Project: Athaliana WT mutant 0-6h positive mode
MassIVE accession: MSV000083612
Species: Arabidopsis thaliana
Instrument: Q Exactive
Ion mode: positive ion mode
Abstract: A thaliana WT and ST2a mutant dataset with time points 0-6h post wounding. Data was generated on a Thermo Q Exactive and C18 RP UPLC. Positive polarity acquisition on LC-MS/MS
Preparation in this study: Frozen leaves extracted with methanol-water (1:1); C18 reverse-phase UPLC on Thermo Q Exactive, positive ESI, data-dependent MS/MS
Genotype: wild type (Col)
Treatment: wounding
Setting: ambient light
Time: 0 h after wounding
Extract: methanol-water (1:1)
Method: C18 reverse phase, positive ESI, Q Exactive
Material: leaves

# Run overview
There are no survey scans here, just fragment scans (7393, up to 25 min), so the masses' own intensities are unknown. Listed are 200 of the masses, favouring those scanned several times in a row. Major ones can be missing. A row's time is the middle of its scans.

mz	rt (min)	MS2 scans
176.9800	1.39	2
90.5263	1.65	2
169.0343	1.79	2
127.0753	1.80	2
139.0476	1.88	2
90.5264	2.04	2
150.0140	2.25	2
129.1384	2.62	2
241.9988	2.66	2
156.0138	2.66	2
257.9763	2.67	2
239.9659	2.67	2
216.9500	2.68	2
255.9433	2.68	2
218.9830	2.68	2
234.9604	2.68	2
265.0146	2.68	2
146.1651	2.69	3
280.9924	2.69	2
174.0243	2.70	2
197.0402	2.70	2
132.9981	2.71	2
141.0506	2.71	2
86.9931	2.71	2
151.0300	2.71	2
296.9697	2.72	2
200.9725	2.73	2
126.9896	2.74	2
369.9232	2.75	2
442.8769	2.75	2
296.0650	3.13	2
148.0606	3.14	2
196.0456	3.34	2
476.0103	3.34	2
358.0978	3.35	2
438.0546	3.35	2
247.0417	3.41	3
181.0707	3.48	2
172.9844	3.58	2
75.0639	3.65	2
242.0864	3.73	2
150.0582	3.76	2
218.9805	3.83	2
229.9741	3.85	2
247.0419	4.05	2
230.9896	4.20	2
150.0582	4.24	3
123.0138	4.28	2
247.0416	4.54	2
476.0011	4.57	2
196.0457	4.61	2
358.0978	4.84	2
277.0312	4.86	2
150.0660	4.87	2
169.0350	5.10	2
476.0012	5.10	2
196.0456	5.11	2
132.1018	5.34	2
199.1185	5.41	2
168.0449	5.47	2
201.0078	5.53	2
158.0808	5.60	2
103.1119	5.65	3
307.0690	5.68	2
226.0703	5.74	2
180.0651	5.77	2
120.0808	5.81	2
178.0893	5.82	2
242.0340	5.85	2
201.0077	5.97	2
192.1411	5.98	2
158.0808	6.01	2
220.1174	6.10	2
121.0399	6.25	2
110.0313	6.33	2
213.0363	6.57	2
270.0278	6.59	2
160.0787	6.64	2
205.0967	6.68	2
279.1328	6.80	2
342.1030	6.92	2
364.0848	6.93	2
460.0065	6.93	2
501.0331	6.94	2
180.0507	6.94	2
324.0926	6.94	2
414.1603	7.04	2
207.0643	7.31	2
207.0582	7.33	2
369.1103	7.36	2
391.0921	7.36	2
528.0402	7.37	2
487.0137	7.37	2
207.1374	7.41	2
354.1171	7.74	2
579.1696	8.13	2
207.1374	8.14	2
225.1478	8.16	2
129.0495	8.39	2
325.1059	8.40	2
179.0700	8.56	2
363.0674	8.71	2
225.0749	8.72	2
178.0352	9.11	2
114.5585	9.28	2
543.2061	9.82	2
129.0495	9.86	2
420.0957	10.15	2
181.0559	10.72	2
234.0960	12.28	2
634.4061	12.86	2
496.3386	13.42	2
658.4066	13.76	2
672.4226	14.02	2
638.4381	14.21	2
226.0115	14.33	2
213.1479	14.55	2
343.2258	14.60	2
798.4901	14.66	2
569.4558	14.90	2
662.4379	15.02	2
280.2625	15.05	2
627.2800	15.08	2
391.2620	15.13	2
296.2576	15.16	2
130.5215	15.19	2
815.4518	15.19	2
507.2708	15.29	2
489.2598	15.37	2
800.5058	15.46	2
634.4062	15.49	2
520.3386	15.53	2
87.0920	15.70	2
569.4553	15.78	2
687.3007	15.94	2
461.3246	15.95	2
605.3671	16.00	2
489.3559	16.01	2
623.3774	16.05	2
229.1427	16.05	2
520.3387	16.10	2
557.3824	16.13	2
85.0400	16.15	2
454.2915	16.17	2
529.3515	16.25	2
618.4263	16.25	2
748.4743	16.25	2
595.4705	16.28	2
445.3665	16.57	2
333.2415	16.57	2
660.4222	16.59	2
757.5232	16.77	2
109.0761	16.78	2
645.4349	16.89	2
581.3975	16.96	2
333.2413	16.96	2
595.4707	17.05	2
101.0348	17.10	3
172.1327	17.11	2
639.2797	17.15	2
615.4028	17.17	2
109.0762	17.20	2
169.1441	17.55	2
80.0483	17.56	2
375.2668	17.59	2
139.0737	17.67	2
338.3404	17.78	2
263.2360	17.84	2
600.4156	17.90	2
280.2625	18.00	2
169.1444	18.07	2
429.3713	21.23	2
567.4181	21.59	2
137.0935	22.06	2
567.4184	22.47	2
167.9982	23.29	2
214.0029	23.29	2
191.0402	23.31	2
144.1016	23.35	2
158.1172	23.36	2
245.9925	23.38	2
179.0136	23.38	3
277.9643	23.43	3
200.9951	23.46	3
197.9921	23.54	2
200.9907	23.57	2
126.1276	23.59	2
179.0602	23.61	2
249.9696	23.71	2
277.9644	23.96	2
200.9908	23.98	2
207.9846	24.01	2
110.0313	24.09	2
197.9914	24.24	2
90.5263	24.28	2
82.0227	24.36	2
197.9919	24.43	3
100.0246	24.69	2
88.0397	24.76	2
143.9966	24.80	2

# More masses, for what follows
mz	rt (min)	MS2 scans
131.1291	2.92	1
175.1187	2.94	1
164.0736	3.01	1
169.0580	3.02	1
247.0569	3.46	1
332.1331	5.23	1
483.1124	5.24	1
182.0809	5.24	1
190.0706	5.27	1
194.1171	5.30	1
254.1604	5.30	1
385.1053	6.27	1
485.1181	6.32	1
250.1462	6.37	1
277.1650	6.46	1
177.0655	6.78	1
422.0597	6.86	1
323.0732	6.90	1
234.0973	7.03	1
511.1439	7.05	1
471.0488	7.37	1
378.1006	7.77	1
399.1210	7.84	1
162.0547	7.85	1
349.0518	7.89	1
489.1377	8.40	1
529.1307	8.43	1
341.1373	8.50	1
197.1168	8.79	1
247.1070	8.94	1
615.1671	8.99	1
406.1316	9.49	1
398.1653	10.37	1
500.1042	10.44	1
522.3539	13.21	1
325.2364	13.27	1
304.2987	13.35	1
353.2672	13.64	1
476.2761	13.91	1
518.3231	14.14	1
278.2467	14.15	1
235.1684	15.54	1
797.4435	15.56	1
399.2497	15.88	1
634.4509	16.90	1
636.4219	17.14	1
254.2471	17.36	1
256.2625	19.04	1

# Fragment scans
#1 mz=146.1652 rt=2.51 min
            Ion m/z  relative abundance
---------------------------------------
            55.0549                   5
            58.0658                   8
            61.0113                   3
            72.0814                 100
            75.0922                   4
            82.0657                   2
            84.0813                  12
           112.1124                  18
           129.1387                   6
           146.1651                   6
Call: Level 2: spermidine | C7H19N3 | [M+H]+ | NCCCCNCCCN. Compound class: Organic nitrogen compounds > Organonitrogen compounds.
Assigned peaks:
  55.0549 C4H7+
  58.0658 C3H8N+ (loss of C4H12N2)
  72.0814 C4H10N+ (*CCCCN)
  75.0922 C3H11N2+ (loss of C4H9N)
  129.1387 C7H17N2+ (loss of NH3)
  146.1651 precursor

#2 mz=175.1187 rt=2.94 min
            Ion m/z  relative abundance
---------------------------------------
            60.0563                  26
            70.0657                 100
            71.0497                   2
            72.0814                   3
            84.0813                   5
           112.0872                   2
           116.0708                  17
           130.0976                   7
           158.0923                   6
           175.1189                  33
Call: C6H14N4O2, seen as [M+H]+. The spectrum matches Arginine, N=C(N)NCCCC(N)C(=O)O (MSI level 2). No standard was run, so an isomer is possible. Class: Carboxylic acids and derivatives.
Assigned peaks:
  70.0657 C4H8N+
  71.0497 C4H7O+
  72.0814 C4H10N+
  112.0872 C5H10N3+ (loss of CH5NO2)
  116.0708 C5H10NO2+ (*CCCC(N)C(=O)O)
  130.0976 C5H12N3O+ (loss of CH3NO)
  158.0923 C6H12N3O2+ (loss of NH3)
  175.1189 precursor

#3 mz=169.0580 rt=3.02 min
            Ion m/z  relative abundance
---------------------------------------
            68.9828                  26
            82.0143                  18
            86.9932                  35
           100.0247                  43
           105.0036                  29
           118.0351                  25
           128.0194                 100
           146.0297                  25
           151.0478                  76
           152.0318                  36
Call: [M+Na]+ of C5H10N2O3; a weak lead is Glutamine, NC(=O)CCC(N)C(=O)O or something close to it.
Assigned peaks:
  151.0478 C5H8N2NaO2+ (loss of H2O)
  152.0318 C5H7NNaO3+ (loss of NH3)
Structure candidates for C5H10N2O3 [M+Na]+, most likely first:
  0.23 Glutamine, NC(=O)CCC(N)C(=O)O
  0.04 Isoglutamine, NC(=O)C(N)CCC(=O)O
  0.73 none of these

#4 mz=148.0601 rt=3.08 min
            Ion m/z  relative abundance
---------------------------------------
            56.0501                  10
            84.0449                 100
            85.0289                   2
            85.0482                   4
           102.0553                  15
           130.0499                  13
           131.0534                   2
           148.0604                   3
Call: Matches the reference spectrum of glutamic acid. Formula C5H9NO4, ion [M+H]+, structure NC(CCC(=O)O)C(=O)O. Regioisomers cannot be ruled out by MS2. Belongs to Organic acids and derivatives > Carboxylic acids and derivatives.
Assigned peaks:
  56.0501 C3H6N+ (loss of C2H4O4)
  84.0449 C4H6NO+ (loss of CH2O2 + H2O)
  85.0289 C4H5O2+ (loss of CH5NO2)
  102.0553 C4H8NO2+ (loss of CH2O2)
  130.0499 C5H8NO3+ (loss of H2O)
  148.0604 precursor

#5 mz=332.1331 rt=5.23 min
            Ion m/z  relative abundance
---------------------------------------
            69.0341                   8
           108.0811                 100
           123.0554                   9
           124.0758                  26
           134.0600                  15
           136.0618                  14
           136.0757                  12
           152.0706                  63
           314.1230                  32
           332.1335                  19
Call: [M+H]+ of C14H21NO8; a weak lead is Pyridoxine + O-Hex, Cc1ncc(COC2OC(CO)C(O)C(O)C2O)c(CO)c1O or something close to it. Likely class: Pyridines and derivatives.
Assigned peaks:
  69.0341 C4H5O+
  108.0811 C7H10N+
  124.0758 C7H10NO+
  134.0600 C8H8NO+
  136.0618 C4H10NO4+
  136.0757 C8H10NO+
  152.0706 C8H10NO2+
  332.1335 precursor
Structure candidates for C14H21NO8 [M+H]+, most likely first:
  0.12 Pyridoxine + O-Hex, Cc1ncc(COC2OC(CO)C(O)C(O)C2O)c(CO)c1O
  0.06 Cc1ncc(COCC2OC(O)C(O)C(O)C2O)c(CO)c1O
  0.04 Cc1ncc(COC2(CO)OC(CO)C(O)C2O)c(CO)c1O
  0.78 none of these

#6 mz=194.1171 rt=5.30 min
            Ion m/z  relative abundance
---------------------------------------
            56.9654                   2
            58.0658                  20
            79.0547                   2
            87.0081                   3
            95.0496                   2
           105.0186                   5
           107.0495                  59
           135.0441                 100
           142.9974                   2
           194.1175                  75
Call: [M]+ of C11H16NO2; a weak lead is (4-carboxyphenyl)methyl-trimethylazanium, C[N+](C)(C)Cc1ccc(C(=O)O)cc1 or something close to it.
Assigned peaks:
  58.0658 C3H8N+
  107.0495 C7H7O+ (loss of C4H9NO)
  135.0441 C8H7O2+ (loss of C3H9N)
  194.1175 precursor
Structure candidates for C11H16NO2 [M]+, most likely first:
  0.34 (4-carboxyphenyl)methyl-trimethylazanium, C[N+](C)(C)Cc1ccc(C(=O)O)cc1
  0.06 (3-carboxyphenyl)methyl-trimethylazanium, C[N+](C)(C)Cc1cccc(C(=O)O)c1
  0.60 none of these

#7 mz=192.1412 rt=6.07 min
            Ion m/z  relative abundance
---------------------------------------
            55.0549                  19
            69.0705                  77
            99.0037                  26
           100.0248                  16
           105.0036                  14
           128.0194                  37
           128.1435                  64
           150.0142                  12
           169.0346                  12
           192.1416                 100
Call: [M+H]+ of C9H21NOS; a weak lead is 8-aminooctyl-methyl-oxidosulfanium, C[S+]([O-])CCCCCCCCN or something close to it.
Assigned peaks:
  55.0549 C4H7+
  69.0705 C5H9+
  128.1435 C8H18N+ (loss of CH4OS)
  192.1416 precursor
Structure candidates for C9H21NOS [M+H]+, most likely first:
  0.44 8-aminooctyl-methyl-oxidosulfanium, C[S+]([O-])CCCCCCCCN
  0.56 none of these

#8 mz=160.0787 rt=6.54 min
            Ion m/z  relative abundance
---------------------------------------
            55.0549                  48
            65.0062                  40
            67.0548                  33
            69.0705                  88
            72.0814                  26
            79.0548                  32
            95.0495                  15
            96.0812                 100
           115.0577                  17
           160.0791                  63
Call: [M+H]+ of C7H13NOS; best candidate, uncertain: 6-methylsulfinylhexanenitrile, C[S+]([O-])CCCCCC#N.
Assigned peaks:
  55.0549 C4H7+
  65.0062 CH5OS+ (loss of C6H9N)
  67.0548 C5H7+ (loss of C2H7NOS)
  69.0705 C5H9+ (loss of C2H5NOS)
  72.0814 C4H10N+ (loss of C3H4OS)
  79.0548 C6H7+
  95.0495 C6H7O+
  96.0812 C6H10N+ (loss of CH4OS)
  115.0577 C6H11S+ (loss of CH3NO)
  160.0791 precursor
Structure candidates for C7H13NOS [M+H]+, most likely first:
  0.66 6-methylsulfinylhexanenitrile, C[S+]([O-])CCCCCC#N
  0.34 none of these

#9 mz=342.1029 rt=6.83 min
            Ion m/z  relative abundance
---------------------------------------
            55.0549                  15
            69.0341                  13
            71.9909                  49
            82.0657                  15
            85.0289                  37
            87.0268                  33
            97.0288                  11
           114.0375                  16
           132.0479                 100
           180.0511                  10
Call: [M+H]+ of C12H23NO6S2; best candidate, uncertain: 4-(methylthio)butyldesulfoglucosinolate, CSCCCCC(=NO)SC1OC(CO)C(O)C(O)C1O. Likely class: Organooxygen compounds.
Assigned peaks:
  55.0549 C4H7+
  69.0341 C4H5O+
  71.9909 C2H2NS+
  82.0657 C5H8N+
  85.0289 C4H5O2+
  87.0268 C4H7S+
  97.0288 C5H5O2+
  114.0375 C5H8NS+
  132.0479 C5H10NOS+
Structure candidates for C12H23NO6S2 [M+H]+, most likely first:
  0.65 4-(methylthio)butyldesulfoglucosinolate, CSCCCCC(=NO)SC1OC(CO)C(O)C(O)C1O
  0.35 none of these

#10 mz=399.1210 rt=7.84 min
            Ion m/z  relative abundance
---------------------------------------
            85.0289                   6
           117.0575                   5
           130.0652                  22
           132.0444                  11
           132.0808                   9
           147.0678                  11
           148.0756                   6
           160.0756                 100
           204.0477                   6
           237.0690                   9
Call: [M+H]+ of C17H22N2O7S; a weak lead is COc1cccc2[nH]cc(CC(=NO)SC3OC(CO)C(O)C(O)C3O)c12 or something close to it.
Assigned peaks:
  85.0289 C4H5O2+
  130.0652 C9H8N+
  132.0444 C8H6NO+
  132.0808 C9H10N+
  147.0678 C9H9NO+•
  148.0756 C9H10NO+
  160.0756 C10H10NO+
  204.0477 C11H10NOS+
  237.0690 C11H13N2O2S+
Structure candidates for C17H22N2O7S [M+H]+, most likely first:
  0.26 COc1cccc2[nH]cc(CC(=NO)SC3OC(CO)C(O)C(O)C3O)c12
  0.04 COc1cccc2[nH]cc(CC(S)=NOC3OC(CO)C(O)C(O)C3O)c12 (in silico)
  0.70 none of these

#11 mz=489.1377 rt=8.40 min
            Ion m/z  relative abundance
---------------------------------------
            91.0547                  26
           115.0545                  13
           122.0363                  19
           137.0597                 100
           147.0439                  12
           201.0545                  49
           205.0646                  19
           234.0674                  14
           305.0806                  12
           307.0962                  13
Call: [M+H]+ of C24H24O11; a weak lead is COc1cc(C2Oc3c(OC)cc(C=CC(=O)OC(CC(=O)O)C(=O)O)cc3C2CO)ccc1O or something close to it. Likely class: 2-arylbenzofuran flavonoids.
Assigned peaks:
  91.0547 C7H7+
  115.0545 C9H7+
  122.0363 C7H6O2+•
  137.0597 C8H9O2+
  147.0439 C9H7O2+
  201.0545 C12H9O3+
  205.0646 C15H9O+
  234.0674 C16H10O2+•
  305.0806 C19H13O4+
  307.0962 C19H15O4+
Structure candidates for C24H24O11 [M+H]+, most likely first:
  0.42 COc1cc(C2Oc3c(OC)cc(C=CC(=O)OC(CC(=O)O)C(=O)O)cc3C2CO)ccc1O
  0.58 none of these

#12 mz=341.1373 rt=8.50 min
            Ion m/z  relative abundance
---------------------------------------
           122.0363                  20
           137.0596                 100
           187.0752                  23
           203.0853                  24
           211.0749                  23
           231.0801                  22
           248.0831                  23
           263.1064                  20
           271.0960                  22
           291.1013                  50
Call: [M+H-H2O]+ of C20H22O6; a weak lead is pinoresinol, COc1cc(C2OCC3C(c4ccc(O)c(OC)c4)OCC23)ccc1O or something close to it.
Assigned peaks:
  122.0363 C7H6O2+•
  137.0596 C8H9O2+
  187.0752 C12H11O2+
  203.0853 C16H11+
  248.0831 C17H12O2+•
  263.1064 C18H15O2+ (loss of C2H6O3)
Structure candidates for C20H22O6 [M+H-H2O]+, most likely first:
  0.06 pinoresinol, COc1cc(C2OCC3C(c4ccc(O)c(OC)c4)OCC23)ccc1O
  0.05 COc1ccc(C2OCC3C(c4ccc(OC)c(O)c4)OCC23)cc1O
  0.03 COc1cc(C2c3cc(O)c(OC)cc3CC3C(O)OCC23)ccc1O
  0.86 none of these

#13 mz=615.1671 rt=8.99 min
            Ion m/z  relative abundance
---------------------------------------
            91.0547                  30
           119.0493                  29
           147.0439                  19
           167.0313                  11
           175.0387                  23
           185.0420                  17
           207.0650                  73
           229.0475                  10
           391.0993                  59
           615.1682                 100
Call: [M+Na]+ of C28H32O14; a weak lead is COc1cc(C=CC(=O)OC2OC(CO)C(O)C(OC(=O)C=Cc3cc(OC)c(O)c(OC)c3)C2O)cc(OC)c1O or something close to it. Likely class: Cinnamic acids and derivatives.
Assigned peaks:
  91.0547 C7H7+
  119.0493 C8H7O+
  147.0439 C9H7O2+
  167.0313 C6H8NaO4+
  175.0387 C10H7O3+
  185.0420 C6H10NaO5+
  207.0650 C11H11O4+
  229.0475 C11H10NaO4+
  615.1682 precursor

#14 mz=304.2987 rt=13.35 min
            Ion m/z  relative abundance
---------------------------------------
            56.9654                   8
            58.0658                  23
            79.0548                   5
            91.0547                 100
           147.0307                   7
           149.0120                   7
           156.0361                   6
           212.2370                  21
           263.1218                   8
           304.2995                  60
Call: [M]+ of C21H38N: Benzododecinium, CCCCCCCCCCCC[N+](C)(C)Cc1ccccc1, or an isomer much like it. Likely class: Benzene and substituted derivatives.
Assigned peaks:
  58.0658 C3H8N+
  79.0548 C6H7+
  91.0547 C7H7+
  212.2370 C14H30N+ (loss of C7H8)
  304.2995 precursor
Structure candidates for C21H38N [M]+, most likely first:
  0.46 Benzododecinium, CCCCCCCCCCCC[N+](C)(C)Cc1ccccc1
  0.54 none of these

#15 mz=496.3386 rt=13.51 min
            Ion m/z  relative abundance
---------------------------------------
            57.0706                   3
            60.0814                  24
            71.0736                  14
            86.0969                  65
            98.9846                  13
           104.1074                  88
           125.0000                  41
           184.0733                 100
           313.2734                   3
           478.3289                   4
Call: Fragments are those of a lysophosphatidylcholine. Mass fits LPC 16:0, C24H50NO7P, as [M+H]+. Branching and the place of the chain on the backbone are not determined.
Assigned peaks:
  60.0814 C3H10N+
  86.0969 C5H12N+
  98.9846 H4O4P+
  104.1074 C5H14NO+
  125.0000 C2H6O4P+
  184.0733 C5H15NO4P+
  478.3289 C24H49NO6P+ (loss of H2O)

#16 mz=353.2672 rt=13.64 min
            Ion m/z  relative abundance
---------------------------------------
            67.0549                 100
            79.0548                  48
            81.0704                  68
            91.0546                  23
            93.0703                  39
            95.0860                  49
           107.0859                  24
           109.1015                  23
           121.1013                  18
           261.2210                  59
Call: Tentatively the lipid MG 18:3 (C21H36O4, [M+H]+).
Assigned peaks:
  67.0549 C5H7+
  79.0548 C6H7+
  81.0704 C6H9+
  91.0546 C7H7+
  93.0703 C7H9+
  95.0860 C7H11+
  107.0859 C8H11+
  109.1015 C8H13+
  121.1013 C9H13+

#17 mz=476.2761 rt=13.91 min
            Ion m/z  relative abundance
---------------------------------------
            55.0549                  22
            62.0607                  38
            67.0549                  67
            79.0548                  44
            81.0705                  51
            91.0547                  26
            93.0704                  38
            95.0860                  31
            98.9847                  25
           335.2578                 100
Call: [M+H]+ of LPE 18:3, C23H42NO7P (rule-based lipid annotation). Double-bond position and branching are not determined.
Assigned peaks:
  55.0549 C4H7+
  62.0607 C2H8NO+
  67.0549 C5H7+
  79.0548 C6H7+
  81.0705 C6H9+
  91.0547 C7H7+
  93.0704 C7H9+
  95.0860 C7H11+
  98.9847 H4O4P+
  335.2578 C21H35O3+

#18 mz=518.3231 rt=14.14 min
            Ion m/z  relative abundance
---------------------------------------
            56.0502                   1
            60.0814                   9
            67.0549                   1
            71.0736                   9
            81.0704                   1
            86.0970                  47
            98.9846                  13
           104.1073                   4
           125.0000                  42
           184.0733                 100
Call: [M+H]+ of LPC 18:3, C26H48NO7P (rule-based lipid annotation). The chain is known only by its carbons and double bonds.
Assigned peaks:
  60.0814 C3H10N+
  86.0970 C5H12N+
  98.9846 H4O4P+
  104.1073 C5H14NO+
  125.0000 C2H6O4P+
  184.0733 C5H15NO4P+

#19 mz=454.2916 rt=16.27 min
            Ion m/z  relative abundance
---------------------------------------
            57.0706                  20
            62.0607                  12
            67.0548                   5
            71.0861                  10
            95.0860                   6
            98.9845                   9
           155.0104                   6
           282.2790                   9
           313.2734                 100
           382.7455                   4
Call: Level 3: LPE 16:0 | C21H44NO7P | [M+H]+.
Assigned peaks:
  57.0706 C4H9+
  62.0607 C2H8NO+
  67.0548 C5H7+
  71.0861 C5H11+
  95.0860 C7H11+
  98.9845 H4O4P+
  155.0104 C3H8O5P+
  282.2790 C18H36NO+

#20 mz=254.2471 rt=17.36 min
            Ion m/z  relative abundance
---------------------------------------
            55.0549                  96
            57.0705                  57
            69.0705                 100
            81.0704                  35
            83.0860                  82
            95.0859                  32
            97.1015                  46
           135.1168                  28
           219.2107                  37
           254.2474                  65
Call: Tentatively the lipid FA 16:1 amide (C16H31NO, [M+H]+).
Assigned peaks:
  55.0549 C4H7+
  57.0705 C4H9+
  69.0705 C5H9+
  81.0704 C6H9+
  83.0860 C6H11+
  95.0859 C7H11+
  97.1015 C7H13+
  135.1168 C10H15+
  219.2107 C16H27+ (loss of H2O + NH3)
  254.2474 precursor

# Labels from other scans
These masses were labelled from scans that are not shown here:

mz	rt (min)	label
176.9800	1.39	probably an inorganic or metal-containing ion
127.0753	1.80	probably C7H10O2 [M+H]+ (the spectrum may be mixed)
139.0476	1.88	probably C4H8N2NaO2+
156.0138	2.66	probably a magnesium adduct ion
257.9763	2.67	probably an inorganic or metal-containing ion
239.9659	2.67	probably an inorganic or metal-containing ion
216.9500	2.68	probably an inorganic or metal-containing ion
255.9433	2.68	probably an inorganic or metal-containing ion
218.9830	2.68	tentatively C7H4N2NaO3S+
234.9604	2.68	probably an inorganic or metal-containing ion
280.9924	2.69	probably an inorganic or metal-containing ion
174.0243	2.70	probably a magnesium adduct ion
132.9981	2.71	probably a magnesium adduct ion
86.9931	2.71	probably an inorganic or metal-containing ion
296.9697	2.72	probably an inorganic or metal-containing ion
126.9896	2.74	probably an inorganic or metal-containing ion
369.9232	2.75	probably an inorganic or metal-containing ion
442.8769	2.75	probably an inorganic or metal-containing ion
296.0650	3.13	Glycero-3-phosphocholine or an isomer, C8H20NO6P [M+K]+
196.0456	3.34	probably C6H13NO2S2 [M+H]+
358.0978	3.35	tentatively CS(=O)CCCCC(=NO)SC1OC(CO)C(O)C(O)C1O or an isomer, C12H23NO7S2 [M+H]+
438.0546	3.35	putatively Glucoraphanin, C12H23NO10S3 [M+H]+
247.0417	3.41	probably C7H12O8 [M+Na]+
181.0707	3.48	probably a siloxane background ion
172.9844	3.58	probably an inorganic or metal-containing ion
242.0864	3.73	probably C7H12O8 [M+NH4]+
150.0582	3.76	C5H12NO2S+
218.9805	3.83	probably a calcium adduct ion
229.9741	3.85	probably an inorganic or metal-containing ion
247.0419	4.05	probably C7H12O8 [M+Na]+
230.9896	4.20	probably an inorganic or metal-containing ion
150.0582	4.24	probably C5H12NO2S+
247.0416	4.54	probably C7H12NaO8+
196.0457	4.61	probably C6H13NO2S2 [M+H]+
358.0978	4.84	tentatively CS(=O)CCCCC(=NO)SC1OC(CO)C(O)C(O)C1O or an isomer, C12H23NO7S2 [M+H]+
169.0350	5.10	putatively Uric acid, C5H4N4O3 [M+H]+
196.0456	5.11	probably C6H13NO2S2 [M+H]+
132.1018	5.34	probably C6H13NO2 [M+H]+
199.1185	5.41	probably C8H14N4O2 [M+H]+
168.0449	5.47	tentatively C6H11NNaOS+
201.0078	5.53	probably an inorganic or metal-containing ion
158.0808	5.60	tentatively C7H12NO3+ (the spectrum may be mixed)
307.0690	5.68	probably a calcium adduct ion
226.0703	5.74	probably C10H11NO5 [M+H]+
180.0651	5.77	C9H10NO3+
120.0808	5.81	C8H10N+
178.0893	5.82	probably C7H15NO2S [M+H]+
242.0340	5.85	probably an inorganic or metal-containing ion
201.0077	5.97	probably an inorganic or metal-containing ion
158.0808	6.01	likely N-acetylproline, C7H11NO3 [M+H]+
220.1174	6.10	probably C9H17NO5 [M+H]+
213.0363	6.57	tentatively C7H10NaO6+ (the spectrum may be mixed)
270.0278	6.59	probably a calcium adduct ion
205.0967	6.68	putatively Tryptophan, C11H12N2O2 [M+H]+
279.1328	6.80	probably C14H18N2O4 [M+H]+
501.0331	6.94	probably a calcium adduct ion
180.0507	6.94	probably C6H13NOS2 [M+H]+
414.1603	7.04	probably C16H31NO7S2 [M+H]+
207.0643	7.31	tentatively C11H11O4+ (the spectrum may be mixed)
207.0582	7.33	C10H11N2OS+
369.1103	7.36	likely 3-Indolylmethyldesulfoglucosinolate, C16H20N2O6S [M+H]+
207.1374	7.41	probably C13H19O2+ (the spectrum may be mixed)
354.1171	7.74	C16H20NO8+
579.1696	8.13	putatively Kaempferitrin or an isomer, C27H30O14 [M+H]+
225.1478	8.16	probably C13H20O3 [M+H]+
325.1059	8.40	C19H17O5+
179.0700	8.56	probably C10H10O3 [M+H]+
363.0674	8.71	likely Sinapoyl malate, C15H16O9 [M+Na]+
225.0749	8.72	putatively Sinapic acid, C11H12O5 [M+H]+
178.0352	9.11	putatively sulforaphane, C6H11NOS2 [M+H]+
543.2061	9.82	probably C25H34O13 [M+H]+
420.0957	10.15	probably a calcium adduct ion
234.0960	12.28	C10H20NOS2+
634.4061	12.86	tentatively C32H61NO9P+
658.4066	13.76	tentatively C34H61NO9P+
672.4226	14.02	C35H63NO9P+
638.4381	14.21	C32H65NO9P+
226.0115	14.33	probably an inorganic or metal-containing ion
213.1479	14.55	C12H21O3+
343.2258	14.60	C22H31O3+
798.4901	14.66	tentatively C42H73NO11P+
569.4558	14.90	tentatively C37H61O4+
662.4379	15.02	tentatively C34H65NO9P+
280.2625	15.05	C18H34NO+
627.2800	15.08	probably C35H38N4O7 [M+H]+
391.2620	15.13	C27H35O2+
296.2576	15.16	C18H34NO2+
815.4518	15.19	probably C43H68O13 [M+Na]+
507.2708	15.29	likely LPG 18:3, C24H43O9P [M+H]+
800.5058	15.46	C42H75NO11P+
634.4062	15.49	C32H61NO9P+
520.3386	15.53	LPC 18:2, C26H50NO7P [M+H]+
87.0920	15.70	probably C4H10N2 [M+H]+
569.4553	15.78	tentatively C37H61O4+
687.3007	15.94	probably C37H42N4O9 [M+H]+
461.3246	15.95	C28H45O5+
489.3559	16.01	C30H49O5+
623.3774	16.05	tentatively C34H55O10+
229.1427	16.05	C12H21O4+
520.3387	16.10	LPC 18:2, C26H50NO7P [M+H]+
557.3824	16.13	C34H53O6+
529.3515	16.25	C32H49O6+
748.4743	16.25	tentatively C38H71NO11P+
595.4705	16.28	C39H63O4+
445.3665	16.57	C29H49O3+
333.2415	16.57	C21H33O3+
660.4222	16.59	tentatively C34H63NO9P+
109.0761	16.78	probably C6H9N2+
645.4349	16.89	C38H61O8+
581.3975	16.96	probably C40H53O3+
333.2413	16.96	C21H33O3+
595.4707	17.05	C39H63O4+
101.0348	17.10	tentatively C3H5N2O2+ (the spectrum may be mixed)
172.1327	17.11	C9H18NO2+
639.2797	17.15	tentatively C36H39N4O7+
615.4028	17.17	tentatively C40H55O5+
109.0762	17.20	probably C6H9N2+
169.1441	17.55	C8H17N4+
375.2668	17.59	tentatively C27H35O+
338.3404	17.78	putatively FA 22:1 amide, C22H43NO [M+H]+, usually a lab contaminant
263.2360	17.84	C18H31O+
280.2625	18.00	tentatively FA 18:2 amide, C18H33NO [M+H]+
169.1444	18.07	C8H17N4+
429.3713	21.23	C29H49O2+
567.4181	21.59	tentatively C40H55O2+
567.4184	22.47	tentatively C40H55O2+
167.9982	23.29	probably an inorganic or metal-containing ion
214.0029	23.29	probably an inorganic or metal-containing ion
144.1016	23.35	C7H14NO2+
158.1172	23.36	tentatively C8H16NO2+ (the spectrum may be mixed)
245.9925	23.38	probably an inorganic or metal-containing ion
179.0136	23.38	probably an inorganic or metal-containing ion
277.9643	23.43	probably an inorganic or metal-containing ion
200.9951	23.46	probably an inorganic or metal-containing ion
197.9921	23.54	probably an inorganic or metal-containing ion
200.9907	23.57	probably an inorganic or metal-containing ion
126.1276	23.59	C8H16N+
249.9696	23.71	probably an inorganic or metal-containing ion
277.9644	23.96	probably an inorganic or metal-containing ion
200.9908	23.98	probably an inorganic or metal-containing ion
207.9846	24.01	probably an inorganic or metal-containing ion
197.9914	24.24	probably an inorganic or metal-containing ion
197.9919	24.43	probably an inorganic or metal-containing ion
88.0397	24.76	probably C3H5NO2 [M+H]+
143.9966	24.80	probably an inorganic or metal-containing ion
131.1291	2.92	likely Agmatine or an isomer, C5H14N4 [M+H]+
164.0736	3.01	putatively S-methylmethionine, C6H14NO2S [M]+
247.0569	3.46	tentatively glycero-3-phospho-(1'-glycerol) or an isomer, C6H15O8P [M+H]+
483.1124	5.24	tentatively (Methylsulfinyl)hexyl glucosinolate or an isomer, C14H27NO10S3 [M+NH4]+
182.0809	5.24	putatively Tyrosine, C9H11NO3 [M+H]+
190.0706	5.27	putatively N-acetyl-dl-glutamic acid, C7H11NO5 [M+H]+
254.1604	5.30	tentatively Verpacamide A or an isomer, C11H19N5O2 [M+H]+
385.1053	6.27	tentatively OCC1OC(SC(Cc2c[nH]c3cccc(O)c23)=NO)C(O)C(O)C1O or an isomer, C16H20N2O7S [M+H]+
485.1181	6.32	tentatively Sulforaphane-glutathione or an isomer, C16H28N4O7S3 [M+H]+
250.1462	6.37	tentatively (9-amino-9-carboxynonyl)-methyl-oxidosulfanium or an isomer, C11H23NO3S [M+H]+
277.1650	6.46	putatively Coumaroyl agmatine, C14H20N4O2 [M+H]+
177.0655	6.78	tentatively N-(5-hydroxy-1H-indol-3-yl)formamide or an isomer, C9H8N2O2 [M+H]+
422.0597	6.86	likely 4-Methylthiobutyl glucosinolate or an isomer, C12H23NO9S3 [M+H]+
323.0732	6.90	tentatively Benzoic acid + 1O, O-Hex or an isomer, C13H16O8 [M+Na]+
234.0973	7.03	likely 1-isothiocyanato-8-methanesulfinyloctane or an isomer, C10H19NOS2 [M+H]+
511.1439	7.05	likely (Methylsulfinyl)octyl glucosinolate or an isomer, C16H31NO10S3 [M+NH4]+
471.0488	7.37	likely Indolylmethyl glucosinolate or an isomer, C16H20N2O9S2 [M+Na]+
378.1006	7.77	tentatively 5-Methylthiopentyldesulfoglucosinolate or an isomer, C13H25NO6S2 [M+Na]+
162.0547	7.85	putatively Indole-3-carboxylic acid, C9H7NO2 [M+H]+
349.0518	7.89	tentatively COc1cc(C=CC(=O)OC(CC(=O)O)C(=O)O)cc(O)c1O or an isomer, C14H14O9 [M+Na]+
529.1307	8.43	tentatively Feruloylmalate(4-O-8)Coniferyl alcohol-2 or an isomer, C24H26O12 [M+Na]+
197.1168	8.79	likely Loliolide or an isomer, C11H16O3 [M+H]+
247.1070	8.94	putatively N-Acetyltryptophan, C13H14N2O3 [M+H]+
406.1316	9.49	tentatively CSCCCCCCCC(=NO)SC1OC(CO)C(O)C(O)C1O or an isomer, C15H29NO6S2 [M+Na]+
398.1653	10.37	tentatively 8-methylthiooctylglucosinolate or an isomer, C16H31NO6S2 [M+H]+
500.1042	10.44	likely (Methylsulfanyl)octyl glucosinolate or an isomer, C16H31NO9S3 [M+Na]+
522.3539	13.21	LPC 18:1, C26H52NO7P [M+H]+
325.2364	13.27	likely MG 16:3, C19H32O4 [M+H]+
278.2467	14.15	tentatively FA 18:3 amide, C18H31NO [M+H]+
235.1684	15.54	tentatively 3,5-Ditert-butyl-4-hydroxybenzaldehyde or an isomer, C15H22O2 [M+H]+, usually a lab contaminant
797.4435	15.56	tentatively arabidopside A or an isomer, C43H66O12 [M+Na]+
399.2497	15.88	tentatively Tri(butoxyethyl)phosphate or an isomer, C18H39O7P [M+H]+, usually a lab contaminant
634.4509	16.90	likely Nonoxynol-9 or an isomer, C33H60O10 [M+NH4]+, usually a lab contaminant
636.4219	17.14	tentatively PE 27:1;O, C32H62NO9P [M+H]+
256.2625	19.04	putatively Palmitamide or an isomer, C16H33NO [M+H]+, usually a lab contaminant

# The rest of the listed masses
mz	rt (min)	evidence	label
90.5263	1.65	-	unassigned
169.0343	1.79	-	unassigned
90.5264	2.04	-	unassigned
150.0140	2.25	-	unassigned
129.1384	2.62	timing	probably [M+H-NH3]+ of the molecule that gives 146.1651 (putatively spermidine)
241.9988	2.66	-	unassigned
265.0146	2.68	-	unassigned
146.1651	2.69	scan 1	putatively spermidine, C7H19N3 [M+H]+
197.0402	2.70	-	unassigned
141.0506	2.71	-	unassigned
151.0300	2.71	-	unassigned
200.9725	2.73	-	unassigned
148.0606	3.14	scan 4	putatively glutamic acid, C5H9NO4 [M+H]+
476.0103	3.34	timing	probably [M+K]+ of the molecule that gives 438.0546 (putatively Glucoraphanin)
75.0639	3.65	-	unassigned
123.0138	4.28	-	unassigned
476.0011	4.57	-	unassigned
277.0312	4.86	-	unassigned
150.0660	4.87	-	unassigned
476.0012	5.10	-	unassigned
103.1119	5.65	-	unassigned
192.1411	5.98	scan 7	tentatively 8-aminooctyl-methyl-oxidosulfanium or an isomer, C9H21NOS [M+H]+
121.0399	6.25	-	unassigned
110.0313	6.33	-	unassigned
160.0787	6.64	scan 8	tentatively 6-methylsulfinylhexanenitrile, C7H13NOS [M+H]+
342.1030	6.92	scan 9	tentatively 4-(methylthio)butyldesulfoglucosinolate, C12H23NO6S2 [M+H]+
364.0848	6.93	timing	probably [M+Na]+ of the molecule that gives 342.1030 (tentatively 4-(methylthio)butyldesulfoglucosinolate)
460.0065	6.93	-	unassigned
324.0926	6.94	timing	probably [M+H-H2O]+ of the molecule that gives 342.1030 (tentatively 4-(methylthio)butyldesulfoglucosinolate)
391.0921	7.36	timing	probably [M+Na]+ of the molecule that gives 369.1103 (likely 3-Indolylmethyldesulfoglucosinolate)
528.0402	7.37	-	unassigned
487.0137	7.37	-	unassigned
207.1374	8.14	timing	probably [M+H-H2O]+ of the molecule that gives 225.1478 (C13H20O3)
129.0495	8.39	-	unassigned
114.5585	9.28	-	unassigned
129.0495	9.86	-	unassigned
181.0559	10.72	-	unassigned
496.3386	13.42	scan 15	LPC 16:0, C24H50NO7P [M+H]+
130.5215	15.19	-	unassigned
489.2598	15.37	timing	probably [M+H-H2O]+ of the molecule that gives 507.2708 (likely LPG 18:3)
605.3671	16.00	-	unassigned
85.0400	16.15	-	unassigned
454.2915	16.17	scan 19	LPE 16:0, C21H44NO7P [M+H]+
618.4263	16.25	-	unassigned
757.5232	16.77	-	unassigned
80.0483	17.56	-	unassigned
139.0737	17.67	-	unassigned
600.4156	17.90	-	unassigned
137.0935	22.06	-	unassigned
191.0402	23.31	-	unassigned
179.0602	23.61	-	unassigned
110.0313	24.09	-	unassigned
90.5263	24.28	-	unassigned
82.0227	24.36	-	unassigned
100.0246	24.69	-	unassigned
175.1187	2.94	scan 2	putatively Arginine, C6H14N4O2 [M+H]+
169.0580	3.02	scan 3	tentatively Glutamine or an isomer, C5H10N2O3 [M+Na]+
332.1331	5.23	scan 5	tentatively Pyridoxine + O-Hex or an isomer, C14H21NO8 [M+H]+
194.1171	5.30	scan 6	tentatively (4-carboxyphenyl)methyl-trimethylazanium or an isomer, C11H16NO2 [M]+, usually a lab contaminant
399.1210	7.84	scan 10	tentatively COc1cccc2[nH]cc(CC(=NO)SC3OC(CO)C(O)C(O)C3O)c12 or an isomer, C17H22N2O7S [M+H]+
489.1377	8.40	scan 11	tentatively COc1cc(C2Oc3c(OC)cc(C=CC(=O)OC(CC(=O)O)C(=O)O)cc3C2CO)ccc1O or an isomer, C24H24O11 [M+H]+
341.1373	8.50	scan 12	tentatively pinoresinol or an isomer, C20H22O6 [M+H-H2O]+
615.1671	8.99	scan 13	tentatively COc1cc(C=CC(=O)OC2OC(CO)C(O)C(OC(=O)C=Cc3cc(OC)c(O)c(OC)c3)C2O)cc(OC)c1O or an isomer, C28H32O14 [M+Na]+
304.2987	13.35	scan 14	Benzododecinium or an isomer, C21H38N [M]+, usually a lab contaminant
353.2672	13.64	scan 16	tentatively MG 18:3, C21H36O4 [M+H]+
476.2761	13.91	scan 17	LPE 18:3, C23H42NO7P [M+H]+
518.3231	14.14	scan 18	LPC 18:3, C26H48NO7P [M+H]+
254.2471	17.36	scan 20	tentatively FA 16:1 amide, C16H31NO [M+H]+, usually a lab contaminant

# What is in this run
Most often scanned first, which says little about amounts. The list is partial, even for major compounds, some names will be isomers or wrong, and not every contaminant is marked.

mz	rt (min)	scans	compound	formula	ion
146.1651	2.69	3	putatively spermidine	C7H19N3	[M+H]+
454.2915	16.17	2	LPE 16:0	C21H44NO7P	[M+H]+
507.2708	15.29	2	likely LPG 18:3	C24H43O9P	[M+H]+
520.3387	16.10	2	LPC 18:2	C26H50NO7P	[M+H]+
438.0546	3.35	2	putatively Glucoraphanin	C12H23NO10S3	[M+H]+
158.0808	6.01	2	likely N-acetylproline	C7H11NO3	[M+H]+
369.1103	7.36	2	likely 3-Indolylmethyldesulfoglucosinolate	C16H20N2O6S	[M+H]+
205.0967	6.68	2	putatively Tryptophan	C11H12N2O2	[M+H]+
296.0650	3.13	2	Glycero-3-phosphocholine or an isomer	C8H20NO6P	[M+K]+
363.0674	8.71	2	likely Sinapoyl malate	C15H16O9	[M+Na]+
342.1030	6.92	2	tentatively 4-(methylthio)butyldesulfoglucosinolate	C12H23NO6S2	[M+H]+
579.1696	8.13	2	putatively Kaempferitrin or an isomer	C27H30O14	[M+H]+
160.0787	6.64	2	tentatively 6-methylsulfinylhexanenitrile	C7H13NOS	[M+H]+
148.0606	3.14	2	putatively glutamic acid	C5H9NO4	[M+H]+
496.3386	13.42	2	LPC 16:0	C24H50NO7P	[M+H]+
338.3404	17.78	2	putatively FA 22:1 amide, usually a lab contaminant	C22H43NO	[M+H]+
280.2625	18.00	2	tentatively FA 18:2 amide	C18H33NO	[M+H]+
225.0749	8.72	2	putatively Sinapic acid	C11H12O5	[M+H]+
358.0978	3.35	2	tentatively CS(=O)CCCCC(=NO)SC1OC(CO)C(O)C(O)C1O or an isomer	C12H23NO7S2	[M+H]+
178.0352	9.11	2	putatively sulforaphane	C6H11NOS2	[M+H]+
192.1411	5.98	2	tentatively 8-aminooctyl-methyl-oxidosulfanium or an isomer	C9H21NOS	[M+H]+
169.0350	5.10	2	putatively Uric acid	C5H4N4O3	[M+H]+
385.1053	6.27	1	tentatively OCC1OC(SC(Cc2c[nH]c3cccc(O)c23)=NO)C(O)C(O)C1O or an isomer	C16H20N2O7S	[M+H]+
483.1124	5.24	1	tentatively (Methylsulfinyl)hexyl glucosinolate or an isomer	C14H27NO10S3	[M+NH4]+
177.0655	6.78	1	tentatively N-(5-hydroxy-1H-indol-3-yl)formamide or an isomer	C9H8N2O2	[M+H]+
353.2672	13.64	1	tentatively MG 18:3	C21H36O4	[M+H]+
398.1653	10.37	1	tentatively 8-methylthiooctylglucosinolate or an isomer	C16H31NO6S2	[M+H]+
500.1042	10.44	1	likely (Methylsulfanyl)octyl glucosinolate or an isomer	C16H31NO9S3	[M+Na]+
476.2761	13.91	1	LPE 18:3	C23H42NO7P	[M+H]+
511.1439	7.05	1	likely (Methylsulfinyl)octyl glucosinolate or an isomer	C16H31NO10S3	[M+NH4]+
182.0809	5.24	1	putatively Tyrosine	C9H11NO3	[M+H]+
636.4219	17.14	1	tentatively PE 27:1;O	C32H62NO9P	[M+H]+
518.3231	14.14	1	LPC 18:3	C26H48NO7P	[M+H]+
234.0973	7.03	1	likely 1-isothiocyanato-8-methanesulfinyloctane or an isomer	C10H19NOS2	[M+H]+
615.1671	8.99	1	tentatively COc1cc(C=CC(=O)OC2OC(CO)C(O)C(OC(=O)C=Cc3cc(OC)c(O)c(OC)c3)C2O)cc(OC)c1O or an isomer	C28H32O14	[M+Na]+
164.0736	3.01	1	putatively S-methylmethionine	C6H14NO2S	[M]+
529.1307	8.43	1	tentatively Feruloylmalate(4-O-8)Coniferyl alcohol-2 or an isomer	C24H26O12	[M+Na]+
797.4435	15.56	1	tentatively arabidopside A or an isomer	C43H66O12	[M+Na]+
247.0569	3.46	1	tentatively glycero-3-phospho-(1'-glycerol) or an isomer	C6H15O8P	[M+H]+
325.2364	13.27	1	likely MG 16:3	C19H32O4	[M+H]+
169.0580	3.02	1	tentatively Glutamine or an isomer	C5H10N2O3	[M+Na]+
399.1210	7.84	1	tentatively COc1cccc2[nH]cc(CC(=NO)SC3OC(CO)C(O)C(O)C3O)c12 or an isomer	C17H22N2O7S	[M+H]+
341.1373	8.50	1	tentatively pinoresinol or an isomer	C20H22O6	[M+H-H2O]+
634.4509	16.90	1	likely Nonoxynol-9 or an isomer, usually a lab contaminant	C33H60O10	[M+NH4]+
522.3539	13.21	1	LPC 18:1	C26H52NO7P	[M+H]+
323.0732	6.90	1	tentatively Benzoic acid + 1O, O-Hex or an isomer	C13H16O8	[M+Na]+
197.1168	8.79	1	likely Loliolide or an isomer	C11H16O3	[M+H]+
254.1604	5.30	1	tentatively Verpacamide A or an isomer	C11H19N5O2	[M+H]+
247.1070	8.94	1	putatively N-Acetyltryptophan	C13H14N2O3	[M+H]+
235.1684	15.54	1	tentatively 3,5-Ditert-butyl-4-hydroxybenzaldehyde or an isomer, usually a lab contaminant	C15H22O2	[M+H]+
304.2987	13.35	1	Benzododecinium or an isomer, usually a lab contaminant	C21H38N	[M]+
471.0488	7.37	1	likely Indolylmethyl glucosinolate or an isomer	C16H20N2O9S2	[M+Na]+
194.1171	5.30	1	tentatively (4-carboxyphenyl)methyl-trimethylazanium or an isomer, usually a lab contaminant	C11H16NO2	[M]+
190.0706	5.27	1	putatively N-acetyl-dl-glutamic acid	C7H11NO5	[M+H]+
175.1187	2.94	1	putatively Arginine	C6H14N4O2	[M+H]+
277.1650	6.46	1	putatively Coumaroyl agmatine	C14H20N4O2	[M+H]+
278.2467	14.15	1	tentatively FA 18:3 amide	C18H31NO	[M+H]+
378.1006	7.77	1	tentatively 5-Methylthiopentyldesulfoglucosinolate or an isomer	C13H25NO6S2	[M+Na]+
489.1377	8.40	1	tentatively COc1cc(C2Oc3c(OC)cc(C=CC(=O)OC(CC(=O)O)C(=O)O)cc3C2CO)ccc1O or an isomer	C24H24O11	[M+H]+
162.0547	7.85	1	putatively Indole-3-carboxylic acid	C9H7NO2	[M+H]+
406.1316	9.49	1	tentatively CSCCCCCCCC(=NO)SC1OC(CO)C(O)C(O)C1O or an isomer	C15H29NO6S2	[M+Na]+
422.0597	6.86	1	likely 4-Methylthiobutyl glucosinolate or an isomer	C12H23NO9S3	[M+H]+
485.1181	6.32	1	tentatively Sulforaphane-glutathione or an isomer	C16H28N4O7S3	[M+H]+
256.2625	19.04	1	putatively Palmitamide or an isomer, usually a lab contaminant	C16H33NO	[M+H]+
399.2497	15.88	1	tentatively Tri(butoxyethyl)phosphate or an isomer, usually a lab contaminant	C18H39O7P	[M+H]+
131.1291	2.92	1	likely Agmatine or an isomer	C5H14N4	[M+H]+
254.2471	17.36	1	tentatively FA 16:1 amide, usually a lab contaminant	C16H31NO	[M+H]+
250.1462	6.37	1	tentatively (9-amino-9-carboxynonyl)-methyl-oxidosulfanium or an isomer	C11H23NO3S	[M+H]+
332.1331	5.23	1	tentatively Pyridoxine + O-Hex or an isomer	C14H21NO8	[M+H]+
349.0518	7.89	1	tentatively COc1cc(C=CC(=O)OC(CC(=O)O)C(=O)O)cc(O)c1O or an isomer	C14H14O9	[M+Na]+